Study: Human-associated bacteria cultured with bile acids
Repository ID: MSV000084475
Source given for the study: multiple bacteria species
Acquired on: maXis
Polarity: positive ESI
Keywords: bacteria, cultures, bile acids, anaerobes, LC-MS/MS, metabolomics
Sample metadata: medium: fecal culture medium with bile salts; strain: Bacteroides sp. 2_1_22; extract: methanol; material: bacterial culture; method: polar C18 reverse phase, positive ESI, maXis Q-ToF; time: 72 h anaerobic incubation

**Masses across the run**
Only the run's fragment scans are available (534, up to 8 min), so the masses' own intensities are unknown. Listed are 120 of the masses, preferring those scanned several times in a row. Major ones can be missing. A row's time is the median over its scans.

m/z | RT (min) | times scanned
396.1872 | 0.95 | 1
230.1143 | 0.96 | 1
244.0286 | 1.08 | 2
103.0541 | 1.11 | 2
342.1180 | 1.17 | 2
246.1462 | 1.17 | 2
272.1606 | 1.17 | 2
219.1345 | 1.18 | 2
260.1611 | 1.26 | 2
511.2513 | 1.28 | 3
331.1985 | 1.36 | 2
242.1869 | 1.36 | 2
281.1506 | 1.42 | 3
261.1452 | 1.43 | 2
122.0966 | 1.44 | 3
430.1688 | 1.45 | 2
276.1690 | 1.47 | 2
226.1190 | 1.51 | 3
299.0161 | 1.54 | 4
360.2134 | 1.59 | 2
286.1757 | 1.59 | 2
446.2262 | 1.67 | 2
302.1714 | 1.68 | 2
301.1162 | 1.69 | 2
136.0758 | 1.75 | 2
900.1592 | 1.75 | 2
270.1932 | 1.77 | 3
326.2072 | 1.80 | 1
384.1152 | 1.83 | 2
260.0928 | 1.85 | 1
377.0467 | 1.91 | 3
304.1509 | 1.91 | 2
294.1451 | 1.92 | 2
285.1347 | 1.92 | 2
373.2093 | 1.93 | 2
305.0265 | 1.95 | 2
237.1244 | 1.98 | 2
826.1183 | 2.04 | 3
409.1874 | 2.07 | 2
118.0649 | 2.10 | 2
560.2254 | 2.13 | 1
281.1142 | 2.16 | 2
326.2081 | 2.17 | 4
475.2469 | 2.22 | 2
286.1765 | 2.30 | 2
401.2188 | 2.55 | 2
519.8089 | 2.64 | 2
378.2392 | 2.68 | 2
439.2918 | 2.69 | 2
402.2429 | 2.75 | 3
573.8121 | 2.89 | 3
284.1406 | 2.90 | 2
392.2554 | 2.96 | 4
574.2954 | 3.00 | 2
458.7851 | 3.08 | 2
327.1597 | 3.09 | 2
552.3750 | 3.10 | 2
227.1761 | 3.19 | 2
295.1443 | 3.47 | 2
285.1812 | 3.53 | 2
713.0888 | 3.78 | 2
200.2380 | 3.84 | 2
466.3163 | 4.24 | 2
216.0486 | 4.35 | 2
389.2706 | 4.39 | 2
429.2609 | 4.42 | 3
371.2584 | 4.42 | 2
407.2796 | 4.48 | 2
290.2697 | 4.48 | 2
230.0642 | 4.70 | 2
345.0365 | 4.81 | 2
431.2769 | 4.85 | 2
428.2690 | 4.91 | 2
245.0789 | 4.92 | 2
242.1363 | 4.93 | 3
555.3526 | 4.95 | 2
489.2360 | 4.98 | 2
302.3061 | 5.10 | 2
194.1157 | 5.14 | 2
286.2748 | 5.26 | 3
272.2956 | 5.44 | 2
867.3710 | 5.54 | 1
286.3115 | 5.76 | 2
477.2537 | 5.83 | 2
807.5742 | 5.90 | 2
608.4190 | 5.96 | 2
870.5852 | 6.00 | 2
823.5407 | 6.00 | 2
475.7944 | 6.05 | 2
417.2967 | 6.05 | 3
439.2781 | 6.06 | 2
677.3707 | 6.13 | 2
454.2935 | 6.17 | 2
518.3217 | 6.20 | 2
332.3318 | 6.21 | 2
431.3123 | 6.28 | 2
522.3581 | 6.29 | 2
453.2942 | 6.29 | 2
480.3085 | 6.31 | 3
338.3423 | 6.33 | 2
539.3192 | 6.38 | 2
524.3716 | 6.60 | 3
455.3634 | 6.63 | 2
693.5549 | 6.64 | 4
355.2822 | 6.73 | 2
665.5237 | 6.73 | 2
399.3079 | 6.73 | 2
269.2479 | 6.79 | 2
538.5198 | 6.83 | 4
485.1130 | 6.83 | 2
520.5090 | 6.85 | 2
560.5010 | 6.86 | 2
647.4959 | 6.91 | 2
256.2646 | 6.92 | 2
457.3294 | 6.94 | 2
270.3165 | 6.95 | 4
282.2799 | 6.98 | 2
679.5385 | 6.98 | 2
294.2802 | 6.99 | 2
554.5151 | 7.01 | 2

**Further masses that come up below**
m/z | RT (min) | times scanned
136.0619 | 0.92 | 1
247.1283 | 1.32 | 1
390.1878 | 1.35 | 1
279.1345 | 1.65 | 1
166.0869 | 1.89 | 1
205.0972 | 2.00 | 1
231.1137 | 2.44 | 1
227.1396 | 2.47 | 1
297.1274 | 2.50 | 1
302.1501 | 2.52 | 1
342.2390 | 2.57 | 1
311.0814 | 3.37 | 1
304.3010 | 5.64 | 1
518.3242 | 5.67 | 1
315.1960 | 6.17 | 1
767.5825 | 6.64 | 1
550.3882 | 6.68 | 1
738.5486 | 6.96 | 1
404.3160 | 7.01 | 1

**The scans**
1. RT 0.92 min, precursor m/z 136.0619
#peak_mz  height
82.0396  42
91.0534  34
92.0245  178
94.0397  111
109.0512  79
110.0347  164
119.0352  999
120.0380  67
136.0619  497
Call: Losses: H3N (ammonia) to 119.0352. C5H5N5, seen as [M+H]+. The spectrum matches Adenine, Nc1ncnc2[nH]cnc12 (MSI level 2). Class: Organoheterocyclic compounds > Imidazopyrimidines.

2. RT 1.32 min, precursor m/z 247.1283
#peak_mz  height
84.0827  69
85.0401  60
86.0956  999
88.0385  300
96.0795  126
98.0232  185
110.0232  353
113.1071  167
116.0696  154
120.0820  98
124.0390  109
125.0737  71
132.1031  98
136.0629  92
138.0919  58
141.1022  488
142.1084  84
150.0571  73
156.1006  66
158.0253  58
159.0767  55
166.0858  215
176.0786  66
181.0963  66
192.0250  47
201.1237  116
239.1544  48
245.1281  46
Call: Precursor loses CH2O2 to 201.1237. Likely aspartylleucine, CC(C)CC(NC(=O)C(N)CC(=O)O)C(=O)O or a close isomer (C10H18N2O5, [M+H]+). Class: Carboxylic acids and derivatives.
Ranked candidates for C10H18N2O5 [M+H]+: aspartylleucine, CC(C)CC(NC(=O)C(N)CC(=O)O)C(=O)O (0.36) | Asp-Ile, CCC(C)C(NC(=O)C(N)CC(=O)O)C(=O)O (0.04) | none of these (0.60)

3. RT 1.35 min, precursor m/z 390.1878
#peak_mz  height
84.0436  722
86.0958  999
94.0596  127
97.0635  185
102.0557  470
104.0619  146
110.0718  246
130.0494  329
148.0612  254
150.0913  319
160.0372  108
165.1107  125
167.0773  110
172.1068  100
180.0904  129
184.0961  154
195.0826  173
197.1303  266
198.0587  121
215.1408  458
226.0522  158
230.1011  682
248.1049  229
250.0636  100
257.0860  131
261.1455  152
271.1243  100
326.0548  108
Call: Precursor loses C5H7NO3 to 261.1455. [M+H]+ of C16H27N3O8; a weak lead is Glu-Leu-Glu, CC(C)CC(NC(=O)C(N)CCC(=O)O)C(=O)NC(CCC(=O)O)C(=O)O or something close to it. Class: Polypeptides. A better scan would help confirm this.

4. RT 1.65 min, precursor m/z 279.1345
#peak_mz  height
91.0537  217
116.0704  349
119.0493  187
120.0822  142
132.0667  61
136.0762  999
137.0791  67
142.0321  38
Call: Assigned ions: 136.0762 C8H10NO+, 119.0493 C8H7O+, 116.0704 C5H10NO2+, 91.0537 C7H7+. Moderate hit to tyrosyl-proline, NC(Cc1ccc(O)cc1)C(=O)N1CCCC1C(=O)O; C14H18N2O4 as [M+H]+. The formula is firmer than the structure. (Organic acids and derivatives / Carboxylic acids and derivatives)

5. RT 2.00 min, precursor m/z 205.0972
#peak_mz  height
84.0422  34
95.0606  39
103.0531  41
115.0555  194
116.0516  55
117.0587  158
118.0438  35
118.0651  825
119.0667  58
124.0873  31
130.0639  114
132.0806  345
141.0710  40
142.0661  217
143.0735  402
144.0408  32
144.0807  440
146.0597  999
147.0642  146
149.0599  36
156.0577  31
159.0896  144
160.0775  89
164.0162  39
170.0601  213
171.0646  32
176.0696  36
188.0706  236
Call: Level 2: Tryptophan | C11H12N2O2 | [M+H]+ | NC(Cc1c[nH]c2ccccc12)C(=O)O Stereochemistry is not determined. Class: Organoheterocyclic compounds / Indoles and derivatives.

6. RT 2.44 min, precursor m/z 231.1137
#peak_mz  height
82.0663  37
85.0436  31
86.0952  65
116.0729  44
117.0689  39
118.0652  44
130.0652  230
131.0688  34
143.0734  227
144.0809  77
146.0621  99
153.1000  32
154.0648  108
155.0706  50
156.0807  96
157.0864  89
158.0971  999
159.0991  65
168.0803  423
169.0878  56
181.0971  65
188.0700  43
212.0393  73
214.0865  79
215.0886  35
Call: C13H14N2O2, [M+H]+: Tetrahydroharman-3-carboxylic acid or an isomer (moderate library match). CC1NC(C(=O)O)Cc2c1[nH]c1ccccc21. Class: Harmala alkaloids.

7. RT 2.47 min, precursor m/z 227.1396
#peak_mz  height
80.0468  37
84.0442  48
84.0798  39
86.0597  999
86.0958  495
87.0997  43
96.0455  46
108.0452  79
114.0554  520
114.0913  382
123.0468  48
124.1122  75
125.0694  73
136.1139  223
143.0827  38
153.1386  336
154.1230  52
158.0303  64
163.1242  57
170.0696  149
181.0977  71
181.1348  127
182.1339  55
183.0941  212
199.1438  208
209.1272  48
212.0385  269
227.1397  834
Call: [M+H]+ of C11H18N2O3. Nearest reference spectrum cyclo(L-Leu-L-4-Hyp), C12CC(O)CN1C(=O)C(CC(C)C)NC2=O; the fit is partial, so an isomer is as likely. Belongs to Organic acids and derivatives / Carboxylic acids and derivatives.

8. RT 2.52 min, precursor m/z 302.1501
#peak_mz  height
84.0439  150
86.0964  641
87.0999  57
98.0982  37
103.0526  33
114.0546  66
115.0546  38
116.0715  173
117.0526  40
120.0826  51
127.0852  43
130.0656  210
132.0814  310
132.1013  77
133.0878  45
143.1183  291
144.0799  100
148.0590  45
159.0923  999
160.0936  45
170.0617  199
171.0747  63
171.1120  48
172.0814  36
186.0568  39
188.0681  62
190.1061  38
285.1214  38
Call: Likely trp-pro, NC(Cc1c[nH]c2ccccc12)C(=O)N1CCCC1C(=O)O or a close isomer (C16H19N3O3, [M+H]+). Class: Carboxylic acids and derivatives.

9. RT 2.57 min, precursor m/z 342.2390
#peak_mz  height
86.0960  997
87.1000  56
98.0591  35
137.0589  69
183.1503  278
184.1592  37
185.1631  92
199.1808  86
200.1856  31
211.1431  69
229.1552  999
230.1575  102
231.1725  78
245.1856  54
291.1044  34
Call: Assigned ions: 229.1552 C11H21N2O3+, 86.0960 C5H12N+. [M+H]+ of C17H31N3O4: diprotin A, CCC(C)C(N)C(=O)N1CCCC1C(=O)NC(C(=O)O)C(C)CC, or an isomer much like it. Class: Carboxylic acids and derivatives.
Ranked candidates for C17H31N3O4 [M+H]+: diprotin A, CCC(C)C(N)C(=O)N1CCCC1C(=O)NC(C(=O)O)C(C)CC (0.19) | Leu-Pro-Ile, CCC(C)C(NC(=O)C1CCCN1C(=O)C(N)CC(C)C)C(=O)O (0.07) | Ile-Pro-Leu, CCC(C)C(N)C(=O)N1CCCC1C(=O)NC(CC(C)C)C(=O)O (0.06) | Leu-Pro-Leu, CC(C)CC(N)C(=O)N1CCCC1C(=O)NC(CC(C)C)C(=O)O (0.05) | none of these (0.63)

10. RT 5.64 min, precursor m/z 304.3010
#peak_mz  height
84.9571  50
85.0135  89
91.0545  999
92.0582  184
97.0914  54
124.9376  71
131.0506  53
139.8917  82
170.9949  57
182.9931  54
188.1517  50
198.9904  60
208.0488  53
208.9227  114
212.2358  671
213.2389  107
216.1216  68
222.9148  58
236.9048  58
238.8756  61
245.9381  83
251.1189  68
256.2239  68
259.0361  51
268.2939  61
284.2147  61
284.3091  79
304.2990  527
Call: [M]+ of C21H38N; a weak lead is Benzododecinium, CCCCCCCCCCCC[N+](C)(C)Cc1ccccc1 or something close to it.

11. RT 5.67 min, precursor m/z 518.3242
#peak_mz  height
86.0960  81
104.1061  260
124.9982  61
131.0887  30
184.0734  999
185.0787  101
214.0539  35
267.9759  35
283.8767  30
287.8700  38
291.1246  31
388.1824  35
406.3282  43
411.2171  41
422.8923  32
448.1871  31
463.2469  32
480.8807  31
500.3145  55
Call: Assigned ions: 500.3145 C26H47NO6P+, 184.0734 C5H15NO4P+, 104.1061 C5H14NO+, 86.0960 C5H12N+. Level 3: LPC 18:3 | C26H48NO7P | [M+H]+.

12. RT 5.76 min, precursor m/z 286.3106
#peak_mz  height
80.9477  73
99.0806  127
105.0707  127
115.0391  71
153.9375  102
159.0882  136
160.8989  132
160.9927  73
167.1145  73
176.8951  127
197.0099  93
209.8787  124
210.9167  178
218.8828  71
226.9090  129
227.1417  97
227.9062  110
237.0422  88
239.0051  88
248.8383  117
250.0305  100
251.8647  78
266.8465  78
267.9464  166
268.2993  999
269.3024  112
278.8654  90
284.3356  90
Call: Precursor loses H2O to 268.2993. Likely the lipid SPB 18:0;O (C18H39NO, [M+H]+). Much of the strong signal is not assigned to this ion.

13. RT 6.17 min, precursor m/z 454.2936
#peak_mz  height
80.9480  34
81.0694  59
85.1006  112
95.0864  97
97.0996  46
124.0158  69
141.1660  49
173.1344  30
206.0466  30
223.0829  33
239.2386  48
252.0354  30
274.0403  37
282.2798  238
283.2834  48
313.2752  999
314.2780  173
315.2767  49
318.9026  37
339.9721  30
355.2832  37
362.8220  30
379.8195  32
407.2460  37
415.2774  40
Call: Lipid: LPE 16:0 (C21H44NO7P, [M+H]+). Branching and the place of the chain on the backbone are not determined.

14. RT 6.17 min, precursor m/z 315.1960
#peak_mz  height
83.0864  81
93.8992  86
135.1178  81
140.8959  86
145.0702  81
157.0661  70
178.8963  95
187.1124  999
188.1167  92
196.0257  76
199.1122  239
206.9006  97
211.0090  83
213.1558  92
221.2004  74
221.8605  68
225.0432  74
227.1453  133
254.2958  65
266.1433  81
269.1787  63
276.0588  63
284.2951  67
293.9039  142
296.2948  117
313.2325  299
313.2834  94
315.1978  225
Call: Peaks explained: 199.1122 C14H15O+, 187.1124 C13H15O+, 135.1178 C10H15+, 83.0864 C6H11+. Likely CC(C)c1ccc2c(c1)C(=O)CC1C(C)(C(=O)O)CCCC21C or a close isomer (C20H26O3, [M+H]+). Class: Prenol lipids.
Ranked candidates for C20H26O3 [M+H]+: CC(C)c1ccc2c(c1)C(=O)CC1C(C)(C(=O)O)CCCC21C (0.47) | none of these (0.53)

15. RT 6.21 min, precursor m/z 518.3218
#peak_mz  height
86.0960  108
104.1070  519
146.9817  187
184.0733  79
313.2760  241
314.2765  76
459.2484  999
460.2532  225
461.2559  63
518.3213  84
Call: The precursor loses C3H9N (trimethylamine) to 459.2484. Diagnostic: 104.1070 choline. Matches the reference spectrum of LPC 16:0: C24H50NO7P, ion [M+Na]+. Class: lysophosphatidylcholine.

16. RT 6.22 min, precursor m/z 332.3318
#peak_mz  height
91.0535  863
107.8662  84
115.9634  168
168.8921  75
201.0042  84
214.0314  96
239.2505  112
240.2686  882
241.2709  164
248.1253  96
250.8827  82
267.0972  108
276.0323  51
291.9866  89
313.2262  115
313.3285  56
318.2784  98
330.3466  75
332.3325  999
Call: [M]+ of C23H42N: Benzyl-dimethyl-tetradecylammonium, CCCCCCCCCCCCCC[N+](C)(C)Cc1ccccc1, or an isomer much like it. Class: Benzene and substituted derivatives. A better scan would help confirm this.
Ranked candidates: Benzyl-dimethyl-tetradecylammonium, CCCCCCCCCCCCCC[N+](C)(C)Cc1ccccc1 as [M]+ (0.38) | Piptamine(antibiotic), CCCCCCCCCCCCCCCN(C)Cc1ccccc1 as [M+H]+ (0.04) | N-benzylhexadecan-1-amine, CCCCCCCCCCCCCCCCNCc1ccccc1 as [M+H]+ (0.03) | none of these (0.55)

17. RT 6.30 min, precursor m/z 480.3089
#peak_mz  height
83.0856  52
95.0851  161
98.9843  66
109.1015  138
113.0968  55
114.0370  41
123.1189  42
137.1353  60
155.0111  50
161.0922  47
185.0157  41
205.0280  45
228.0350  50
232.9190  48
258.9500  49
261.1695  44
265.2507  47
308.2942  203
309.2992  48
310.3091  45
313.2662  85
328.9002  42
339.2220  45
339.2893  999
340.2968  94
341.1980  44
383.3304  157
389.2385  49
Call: Fragments: 339.2893 C21H39O3+, 308.2942 C20H38NO+, 109.1015 C8H13+, 95.0851 C7H11+. [M+H]+ of LPE 18:1, C23H46NO7P (rule-based lipid annotation).

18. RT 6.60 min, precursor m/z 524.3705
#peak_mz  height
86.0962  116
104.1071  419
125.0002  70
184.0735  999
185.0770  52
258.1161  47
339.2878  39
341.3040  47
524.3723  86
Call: Fragments: 341.3040 C21H41O3+, 184.0735 C5H15NO4P+, 125.0002 C2H6O4P+, 104.1071 C5H14NO+, 86.0962 C5H12N+. Level 3: LPC 18:0 | C26H54NO7P | [M+H]+.

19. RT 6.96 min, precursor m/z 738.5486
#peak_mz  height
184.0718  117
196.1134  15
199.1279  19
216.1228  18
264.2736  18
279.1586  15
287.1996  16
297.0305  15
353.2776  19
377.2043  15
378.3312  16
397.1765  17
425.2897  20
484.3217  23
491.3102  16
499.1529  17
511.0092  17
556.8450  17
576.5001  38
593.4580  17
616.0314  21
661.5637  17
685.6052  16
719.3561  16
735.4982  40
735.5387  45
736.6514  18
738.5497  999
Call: Level 3: PC O-34:5 | C42H76NO7P | [M+H]+.

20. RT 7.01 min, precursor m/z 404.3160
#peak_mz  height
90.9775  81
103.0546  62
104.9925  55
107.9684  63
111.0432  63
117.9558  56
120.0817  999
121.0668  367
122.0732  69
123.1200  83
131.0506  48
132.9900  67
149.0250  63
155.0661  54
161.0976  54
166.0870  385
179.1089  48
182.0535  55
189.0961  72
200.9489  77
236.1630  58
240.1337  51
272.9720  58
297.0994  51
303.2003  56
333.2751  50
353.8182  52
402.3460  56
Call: Fragment formulas: 166.0870 C9H12NO2+, 120.0817 C8H10N+, 111.0432 C6H7O2+, 103.0546 C8H7+. [M+H]+ of C25H41NO3; a weak lead is Phe-C16:0, CCCCCCCCCCCCCCCC(=O)NC(Cc1ccccc1)C(=O)O or something close to it. Class: Carboxylic acids and derivatives.

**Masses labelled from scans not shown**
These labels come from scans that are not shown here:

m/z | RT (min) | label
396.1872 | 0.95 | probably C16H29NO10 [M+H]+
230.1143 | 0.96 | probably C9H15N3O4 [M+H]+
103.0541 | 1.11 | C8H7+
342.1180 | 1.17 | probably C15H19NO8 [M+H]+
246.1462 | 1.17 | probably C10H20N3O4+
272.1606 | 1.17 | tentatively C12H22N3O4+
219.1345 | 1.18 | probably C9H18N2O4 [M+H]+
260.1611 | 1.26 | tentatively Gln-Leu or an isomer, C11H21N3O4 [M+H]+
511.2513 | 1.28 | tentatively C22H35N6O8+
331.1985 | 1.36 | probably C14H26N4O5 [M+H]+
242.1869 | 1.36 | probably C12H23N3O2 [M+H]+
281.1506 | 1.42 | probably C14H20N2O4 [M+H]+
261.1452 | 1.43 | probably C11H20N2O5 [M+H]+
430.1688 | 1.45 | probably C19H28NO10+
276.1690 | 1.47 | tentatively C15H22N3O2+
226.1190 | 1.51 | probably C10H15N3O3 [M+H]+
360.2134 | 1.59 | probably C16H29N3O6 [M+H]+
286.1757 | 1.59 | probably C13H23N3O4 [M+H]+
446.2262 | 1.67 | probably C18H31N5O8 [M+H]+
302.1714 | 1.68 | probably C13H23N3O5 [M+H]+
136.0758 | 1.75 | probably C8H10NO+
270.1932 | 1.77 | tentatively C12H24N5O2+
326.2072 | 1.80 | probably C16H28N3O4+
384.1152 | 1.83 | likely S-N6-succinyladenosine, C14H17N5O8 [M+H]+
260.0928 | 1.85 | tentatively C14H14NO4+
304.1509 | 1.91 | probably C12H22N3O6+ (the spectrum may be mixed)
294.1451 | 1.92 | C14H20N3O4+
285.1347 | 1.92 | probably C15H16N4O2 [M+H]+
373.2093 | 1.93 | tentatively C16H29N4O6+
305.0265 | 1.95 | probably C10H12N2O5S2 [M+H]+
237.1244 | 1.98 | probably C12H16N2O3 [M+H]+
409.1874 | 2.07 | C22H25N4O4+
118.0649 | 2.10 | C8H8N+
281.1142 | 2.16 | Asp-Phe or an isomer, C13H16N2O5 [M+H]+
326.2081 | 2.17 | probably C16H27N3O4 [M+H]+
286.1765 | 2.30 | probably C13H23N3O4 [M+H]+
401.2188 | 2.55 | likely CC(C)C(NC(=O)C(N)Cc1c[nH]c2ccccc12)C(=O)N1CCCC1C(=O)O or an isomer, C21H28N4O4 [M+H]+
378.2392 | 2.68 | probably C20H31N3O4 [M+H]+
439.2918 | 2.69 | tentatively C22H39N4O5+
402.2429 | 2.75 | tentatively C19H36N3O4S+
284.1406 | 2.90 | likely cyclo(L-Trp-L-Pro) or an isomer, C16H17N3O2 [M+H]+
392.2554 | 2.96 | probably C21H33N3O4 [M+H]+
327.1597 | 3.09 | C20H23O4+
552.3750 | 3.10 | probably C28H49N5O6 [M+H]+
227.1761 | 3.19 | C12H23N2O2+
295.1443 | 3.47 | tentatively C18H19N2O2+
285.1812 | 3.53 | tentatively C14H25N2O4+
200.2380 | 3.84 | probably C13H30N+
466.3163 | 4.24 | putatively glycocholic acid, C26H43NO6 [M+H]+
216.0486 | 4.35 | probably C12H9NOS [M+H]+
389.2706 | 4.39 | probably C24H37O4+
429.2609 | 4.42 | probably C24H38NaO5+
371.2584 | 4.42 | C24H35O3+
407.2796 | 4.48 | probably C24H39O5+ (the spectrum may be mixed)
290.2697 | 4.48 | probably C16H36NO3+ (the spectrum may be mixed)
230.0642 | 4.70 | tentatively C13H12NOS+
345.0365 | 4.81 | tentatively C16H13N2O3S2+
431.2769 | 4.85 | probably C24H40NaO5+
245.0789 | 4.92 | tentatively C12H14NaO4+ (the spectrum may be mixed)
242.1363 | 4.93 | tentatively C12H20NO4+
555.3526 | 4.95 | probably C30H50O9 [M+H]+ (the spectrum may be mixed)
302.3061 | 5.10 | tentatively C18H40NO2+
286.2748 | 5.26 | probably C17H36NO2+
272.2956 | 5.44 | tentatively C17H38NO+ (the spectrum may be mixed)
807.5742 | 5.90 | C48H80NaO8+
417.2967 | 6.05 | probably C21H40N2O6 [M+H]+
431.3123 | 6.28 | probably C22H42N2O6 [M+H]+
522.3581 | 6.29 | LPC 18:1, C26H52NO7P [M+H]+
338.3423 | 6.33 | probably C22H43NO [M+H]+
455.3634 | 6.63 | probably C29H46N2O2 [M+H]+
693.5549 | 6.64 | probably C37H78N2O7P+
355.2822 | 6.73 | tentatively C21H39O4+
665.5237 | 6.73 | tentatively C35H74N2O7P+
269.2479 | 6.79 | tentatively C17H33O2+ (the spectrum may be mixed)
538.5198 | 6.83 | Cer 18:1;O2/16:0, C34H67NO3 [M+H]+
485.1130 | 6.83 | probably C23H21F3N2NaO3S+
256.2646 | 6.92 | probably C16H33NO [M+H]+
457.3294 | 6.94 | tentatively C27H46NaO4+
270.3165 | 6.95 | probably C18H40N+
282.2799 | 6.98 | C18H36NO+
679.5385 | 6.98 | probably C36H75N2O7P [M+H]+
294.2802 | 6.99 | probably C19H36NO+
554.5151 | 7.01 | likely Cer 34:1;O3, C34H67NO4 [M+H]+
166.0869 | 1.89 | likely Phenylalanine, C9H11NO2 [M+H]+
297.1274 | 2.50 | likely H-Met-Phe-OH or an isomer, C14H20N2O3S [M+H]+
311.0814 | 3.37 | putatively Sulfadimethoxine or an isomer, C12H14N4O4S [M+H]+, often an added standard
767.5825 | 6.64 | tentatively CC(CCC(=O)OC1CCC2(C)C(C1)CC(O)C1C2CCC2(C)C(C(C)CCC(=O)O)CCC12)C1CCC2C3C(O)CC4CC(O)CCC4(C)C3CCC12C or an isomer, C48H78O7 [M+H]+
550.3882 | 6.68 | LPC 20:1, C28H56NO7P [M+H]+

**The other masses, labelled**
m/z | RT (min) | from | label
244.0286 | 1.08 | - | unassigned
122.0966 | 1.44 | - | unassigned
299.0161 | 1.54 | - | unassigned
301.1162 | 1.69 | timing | probably [M+Na]+ of the molecule that gives 279.1345 (tentatively tyrosyl-proline or an isomer)
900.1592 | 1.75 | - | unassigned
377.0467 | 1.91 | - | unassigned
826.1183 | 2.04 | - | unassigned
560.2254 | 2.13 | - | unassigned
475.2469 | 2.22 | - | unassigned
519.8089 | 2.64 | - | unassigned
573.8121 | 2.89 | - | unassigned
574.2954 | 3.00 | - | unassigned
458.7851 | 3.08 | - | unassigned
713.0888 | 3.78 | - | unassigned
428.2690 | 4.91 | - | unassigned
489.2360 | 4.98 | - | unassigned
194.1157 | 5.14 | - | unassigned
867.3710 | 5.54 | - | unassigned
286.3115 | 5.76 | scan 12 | likely SPB 18:0;O, C18H39NO [M+H]+ (the spectrum may be mixed)
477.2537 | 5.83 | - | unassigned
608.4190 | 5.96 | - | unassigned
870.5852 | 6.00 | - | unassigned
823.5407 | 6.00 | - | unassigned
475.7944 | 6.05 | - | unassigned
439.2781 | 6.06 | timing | probably [M+Na]+ of the molecule that gives 417.2967 (C21H40N2O6)
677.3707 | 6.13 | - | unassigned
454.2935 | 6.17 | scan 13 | LPE 16:0, C21H44NO7P [M+H]+
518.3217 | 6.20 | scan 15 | putatively LPC 16:0, C24H50NO7P [M+Na]+
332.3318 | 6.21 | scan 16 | likely Benzyl-dimethyl-tetradecylammonium or an isomer, C23H42N [M]+, usually a lab contaminant
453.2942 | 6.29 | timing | probably [M+Na]+ of the molecule that gives 431.3123 (C22H42N2O6)
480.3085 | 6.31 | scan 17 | LPE 18:1, C23H46NO7P [M+H]+
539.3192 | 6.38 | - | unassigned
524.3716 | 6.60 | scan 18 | LPC 18:0, C26H54NO7P [M+H]+
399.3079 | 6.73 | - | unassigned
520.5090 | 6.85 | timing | probably [M+H-H2O]+ of the molecule that gives 538.5198 (Cer 18:1;O2/16:0)
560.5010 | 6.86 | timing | probably [M+Na]+ of the molecule that gives 538.5198 (Cer 18:1;O2/16:0)
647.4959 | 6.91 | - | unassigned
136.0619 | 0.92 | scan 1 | putatively Adenine, C5H5N5 [M+H]+
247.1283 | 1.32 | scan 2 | likely aspartylleucine or an isomer, C10H18N2O5 [M+H]+
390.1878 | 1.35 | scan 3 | tentatively Glu-Leu-Glu or an isomer, C16H27N3O8 [M+H]+
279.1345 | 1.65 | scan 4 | tentatively tyrosyl-proline or an isomer, C14H18N2O4 [M+H]+
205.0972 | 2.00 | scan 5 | putatively Tryptophan, C11H12N2O2 [M+H]+
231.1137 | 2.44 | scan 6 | tentatively Tetrahydroharman-3-carboxylic acid or an isomer, C13H14N2O2 [M+H]+
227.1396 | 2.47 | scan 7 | tentatively cyclo(L-Leu-L-4-Hyp) or an isomer, C11H18N2O3 [M+H]+
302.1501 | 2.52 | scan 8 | likely trp-pro or an isomer, C16H19N3O3 [M+H]+
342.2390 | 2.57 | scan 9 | diprotin A or an isomer, C17H31N3O4 [M+H]+
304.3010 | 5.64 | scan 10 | tentatively Benzododecinium or an isomer, C21H38N [M]+, usually a lab contaminant
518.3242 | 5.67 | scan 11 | LPC 18:3, C26H48NO7P [M+H]+
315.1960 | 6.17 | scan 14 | likely CC(C)c1ccc2c(c1)C(=O)CC1C(C)(C(=O)O)CCCC21C or an isomer, C20H26O3 [M+H]+
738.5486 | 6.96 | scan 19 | PC O-34:5, C42H76NO7P [M+H]+
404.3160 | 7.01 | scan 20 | tentatively Phe-C16:0 or an isomer, C25H41NO3 [M+H]+

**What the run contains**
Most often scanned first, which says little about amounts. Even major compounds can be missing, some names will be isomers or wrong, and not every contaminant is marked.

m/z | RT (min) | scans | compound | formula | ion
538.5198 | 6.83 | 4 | Cer 18:1;O2/16:0 | C34H67NO3 | [M+H]+
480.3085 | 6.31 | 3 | LPE 18:1 | C23H46NO7P | [M+H]+
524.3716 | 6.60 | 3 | LPC 18:0 | C26H54NO7P | [M+H]+
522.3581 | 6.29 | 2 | LPC 18:1 | C26H52NO7P | [M+H]+
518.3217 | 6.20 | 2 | putatively LPC 16:0 | C24H50NO7P | [M+Na]+
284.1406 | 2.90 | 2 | likely cyclo(L-Trp-L-Pro) or an isomer | C16H17N3O2 | [M+H]+
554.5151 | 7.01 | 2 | likely Cer 34:1;O3 | C34H67NO4 | [M+H]+
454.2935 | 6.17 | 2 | LPE 16:0 | C21H44NO7P | [M+H]+
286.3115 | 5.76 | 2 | likely SPB 18:0;O (the spectrum may be mixed) | C18H39NO | [M+H]+
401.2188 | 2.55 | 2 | likely CC(C)C(NC(=O)C(N)Cc1c[nH]c2ccccc12)C(=O)N1CCCC1C(=O)O or an isomer | C21H28N4O4 | [M+H]+
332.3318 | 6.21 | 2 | likely Benzyl-dimethyl-tetradecylammonium or an isomer, usually a lab contaminant | C23H42N | [M]+
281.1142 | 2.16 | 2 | Asp-Phe or an isomer | C13H16N2O5 | [M+H]+
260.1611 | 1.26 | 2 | tentatively Gln-Leu or an isomer | C11H21N3O4 | [M+H]+
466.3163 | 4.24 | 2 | putatively glycocholic acid | C26H43NO6 | [M+H]+
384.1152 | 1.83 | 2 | likely S-N6-succinyladenosine | C14H17N5O8 | [M+H]+
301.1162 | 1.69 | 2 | tentatively tyrosyl-proline or an isomer | C14H18N2O4 | probably [M+Na]+
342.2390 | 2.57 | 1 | diprotin A or an isomer | C17H31N3O4 | [M+H]+
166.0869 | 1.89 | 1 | likely Phenylalanine | C9H11NO2 | [M+H]+
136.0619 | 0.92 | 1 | putatively Adenine | C5H5N5 | [M+H]+
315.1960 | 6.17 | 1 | likely CC(C)c1ccc2c(c1)C(=O)CC1C(C)(C(=O)O)CCCC21C or an isomer | C20H26O3 | [M+H]+
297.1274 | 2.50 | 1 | likely H-Met-Phe-OH or an isomer | C14H20N2O3S | [M+H]+
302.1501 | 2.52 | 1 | likely trp-pro or an isomer | C16H19N3O3 | [M+H]+
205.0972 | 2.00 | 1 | putatively Tryptophan | C11H12N2O2 | [M+H]+
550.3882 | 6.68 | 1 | LPC 20:1 | C28H56NO7P | [M+H]+
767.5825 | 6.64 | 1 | tentatively CC(CCC(=O)OC1CCC2(C)C(C1)CC(O)C1C2CCC2(C)C(C(C)CCC(=O)O)CCC12)C1CCC2C3C(O)CC4CC(O)CCC4(C)C3CCC12C or an isomer | C48H78O7 | [M+H]+
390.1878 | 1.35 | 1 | tentatively Glu-Leu-Glu or an isomer | C16H27N3O8 | [M+H]+
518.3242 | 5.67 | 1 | LPC 18:3 | C26H48NO7P | [M+H]+
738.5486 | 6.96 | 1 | PC O-34:5 | C42H76NO7P | [M+H]+
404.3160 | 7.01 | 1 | tentatively Phe-C16:0 or an isomer | C25H41NO3 | [M+H]+
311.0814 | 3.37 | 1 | putatively Sulfadimethoxine or an isomer, often an added standard | C12H14N4O4S | [M+H]+
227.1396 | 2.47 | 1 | tentatively cyclo(L-Leu-L-4-Hyp) or an isomer | C11H18N2O3 | [M+H]+
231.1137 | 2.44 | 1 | tentatively Tetrahydroharman-3-carboxylic acid or an isomer | C13H14N2O2 | [M+H]+
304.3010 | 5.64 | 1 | tentatively Benzododecinium or an isomer, usually a lab contaminant | C21H38N | [M]+
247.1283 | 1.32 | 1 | likely aspartylleucine or an isomer | C10H18N2O5 | [M+H]+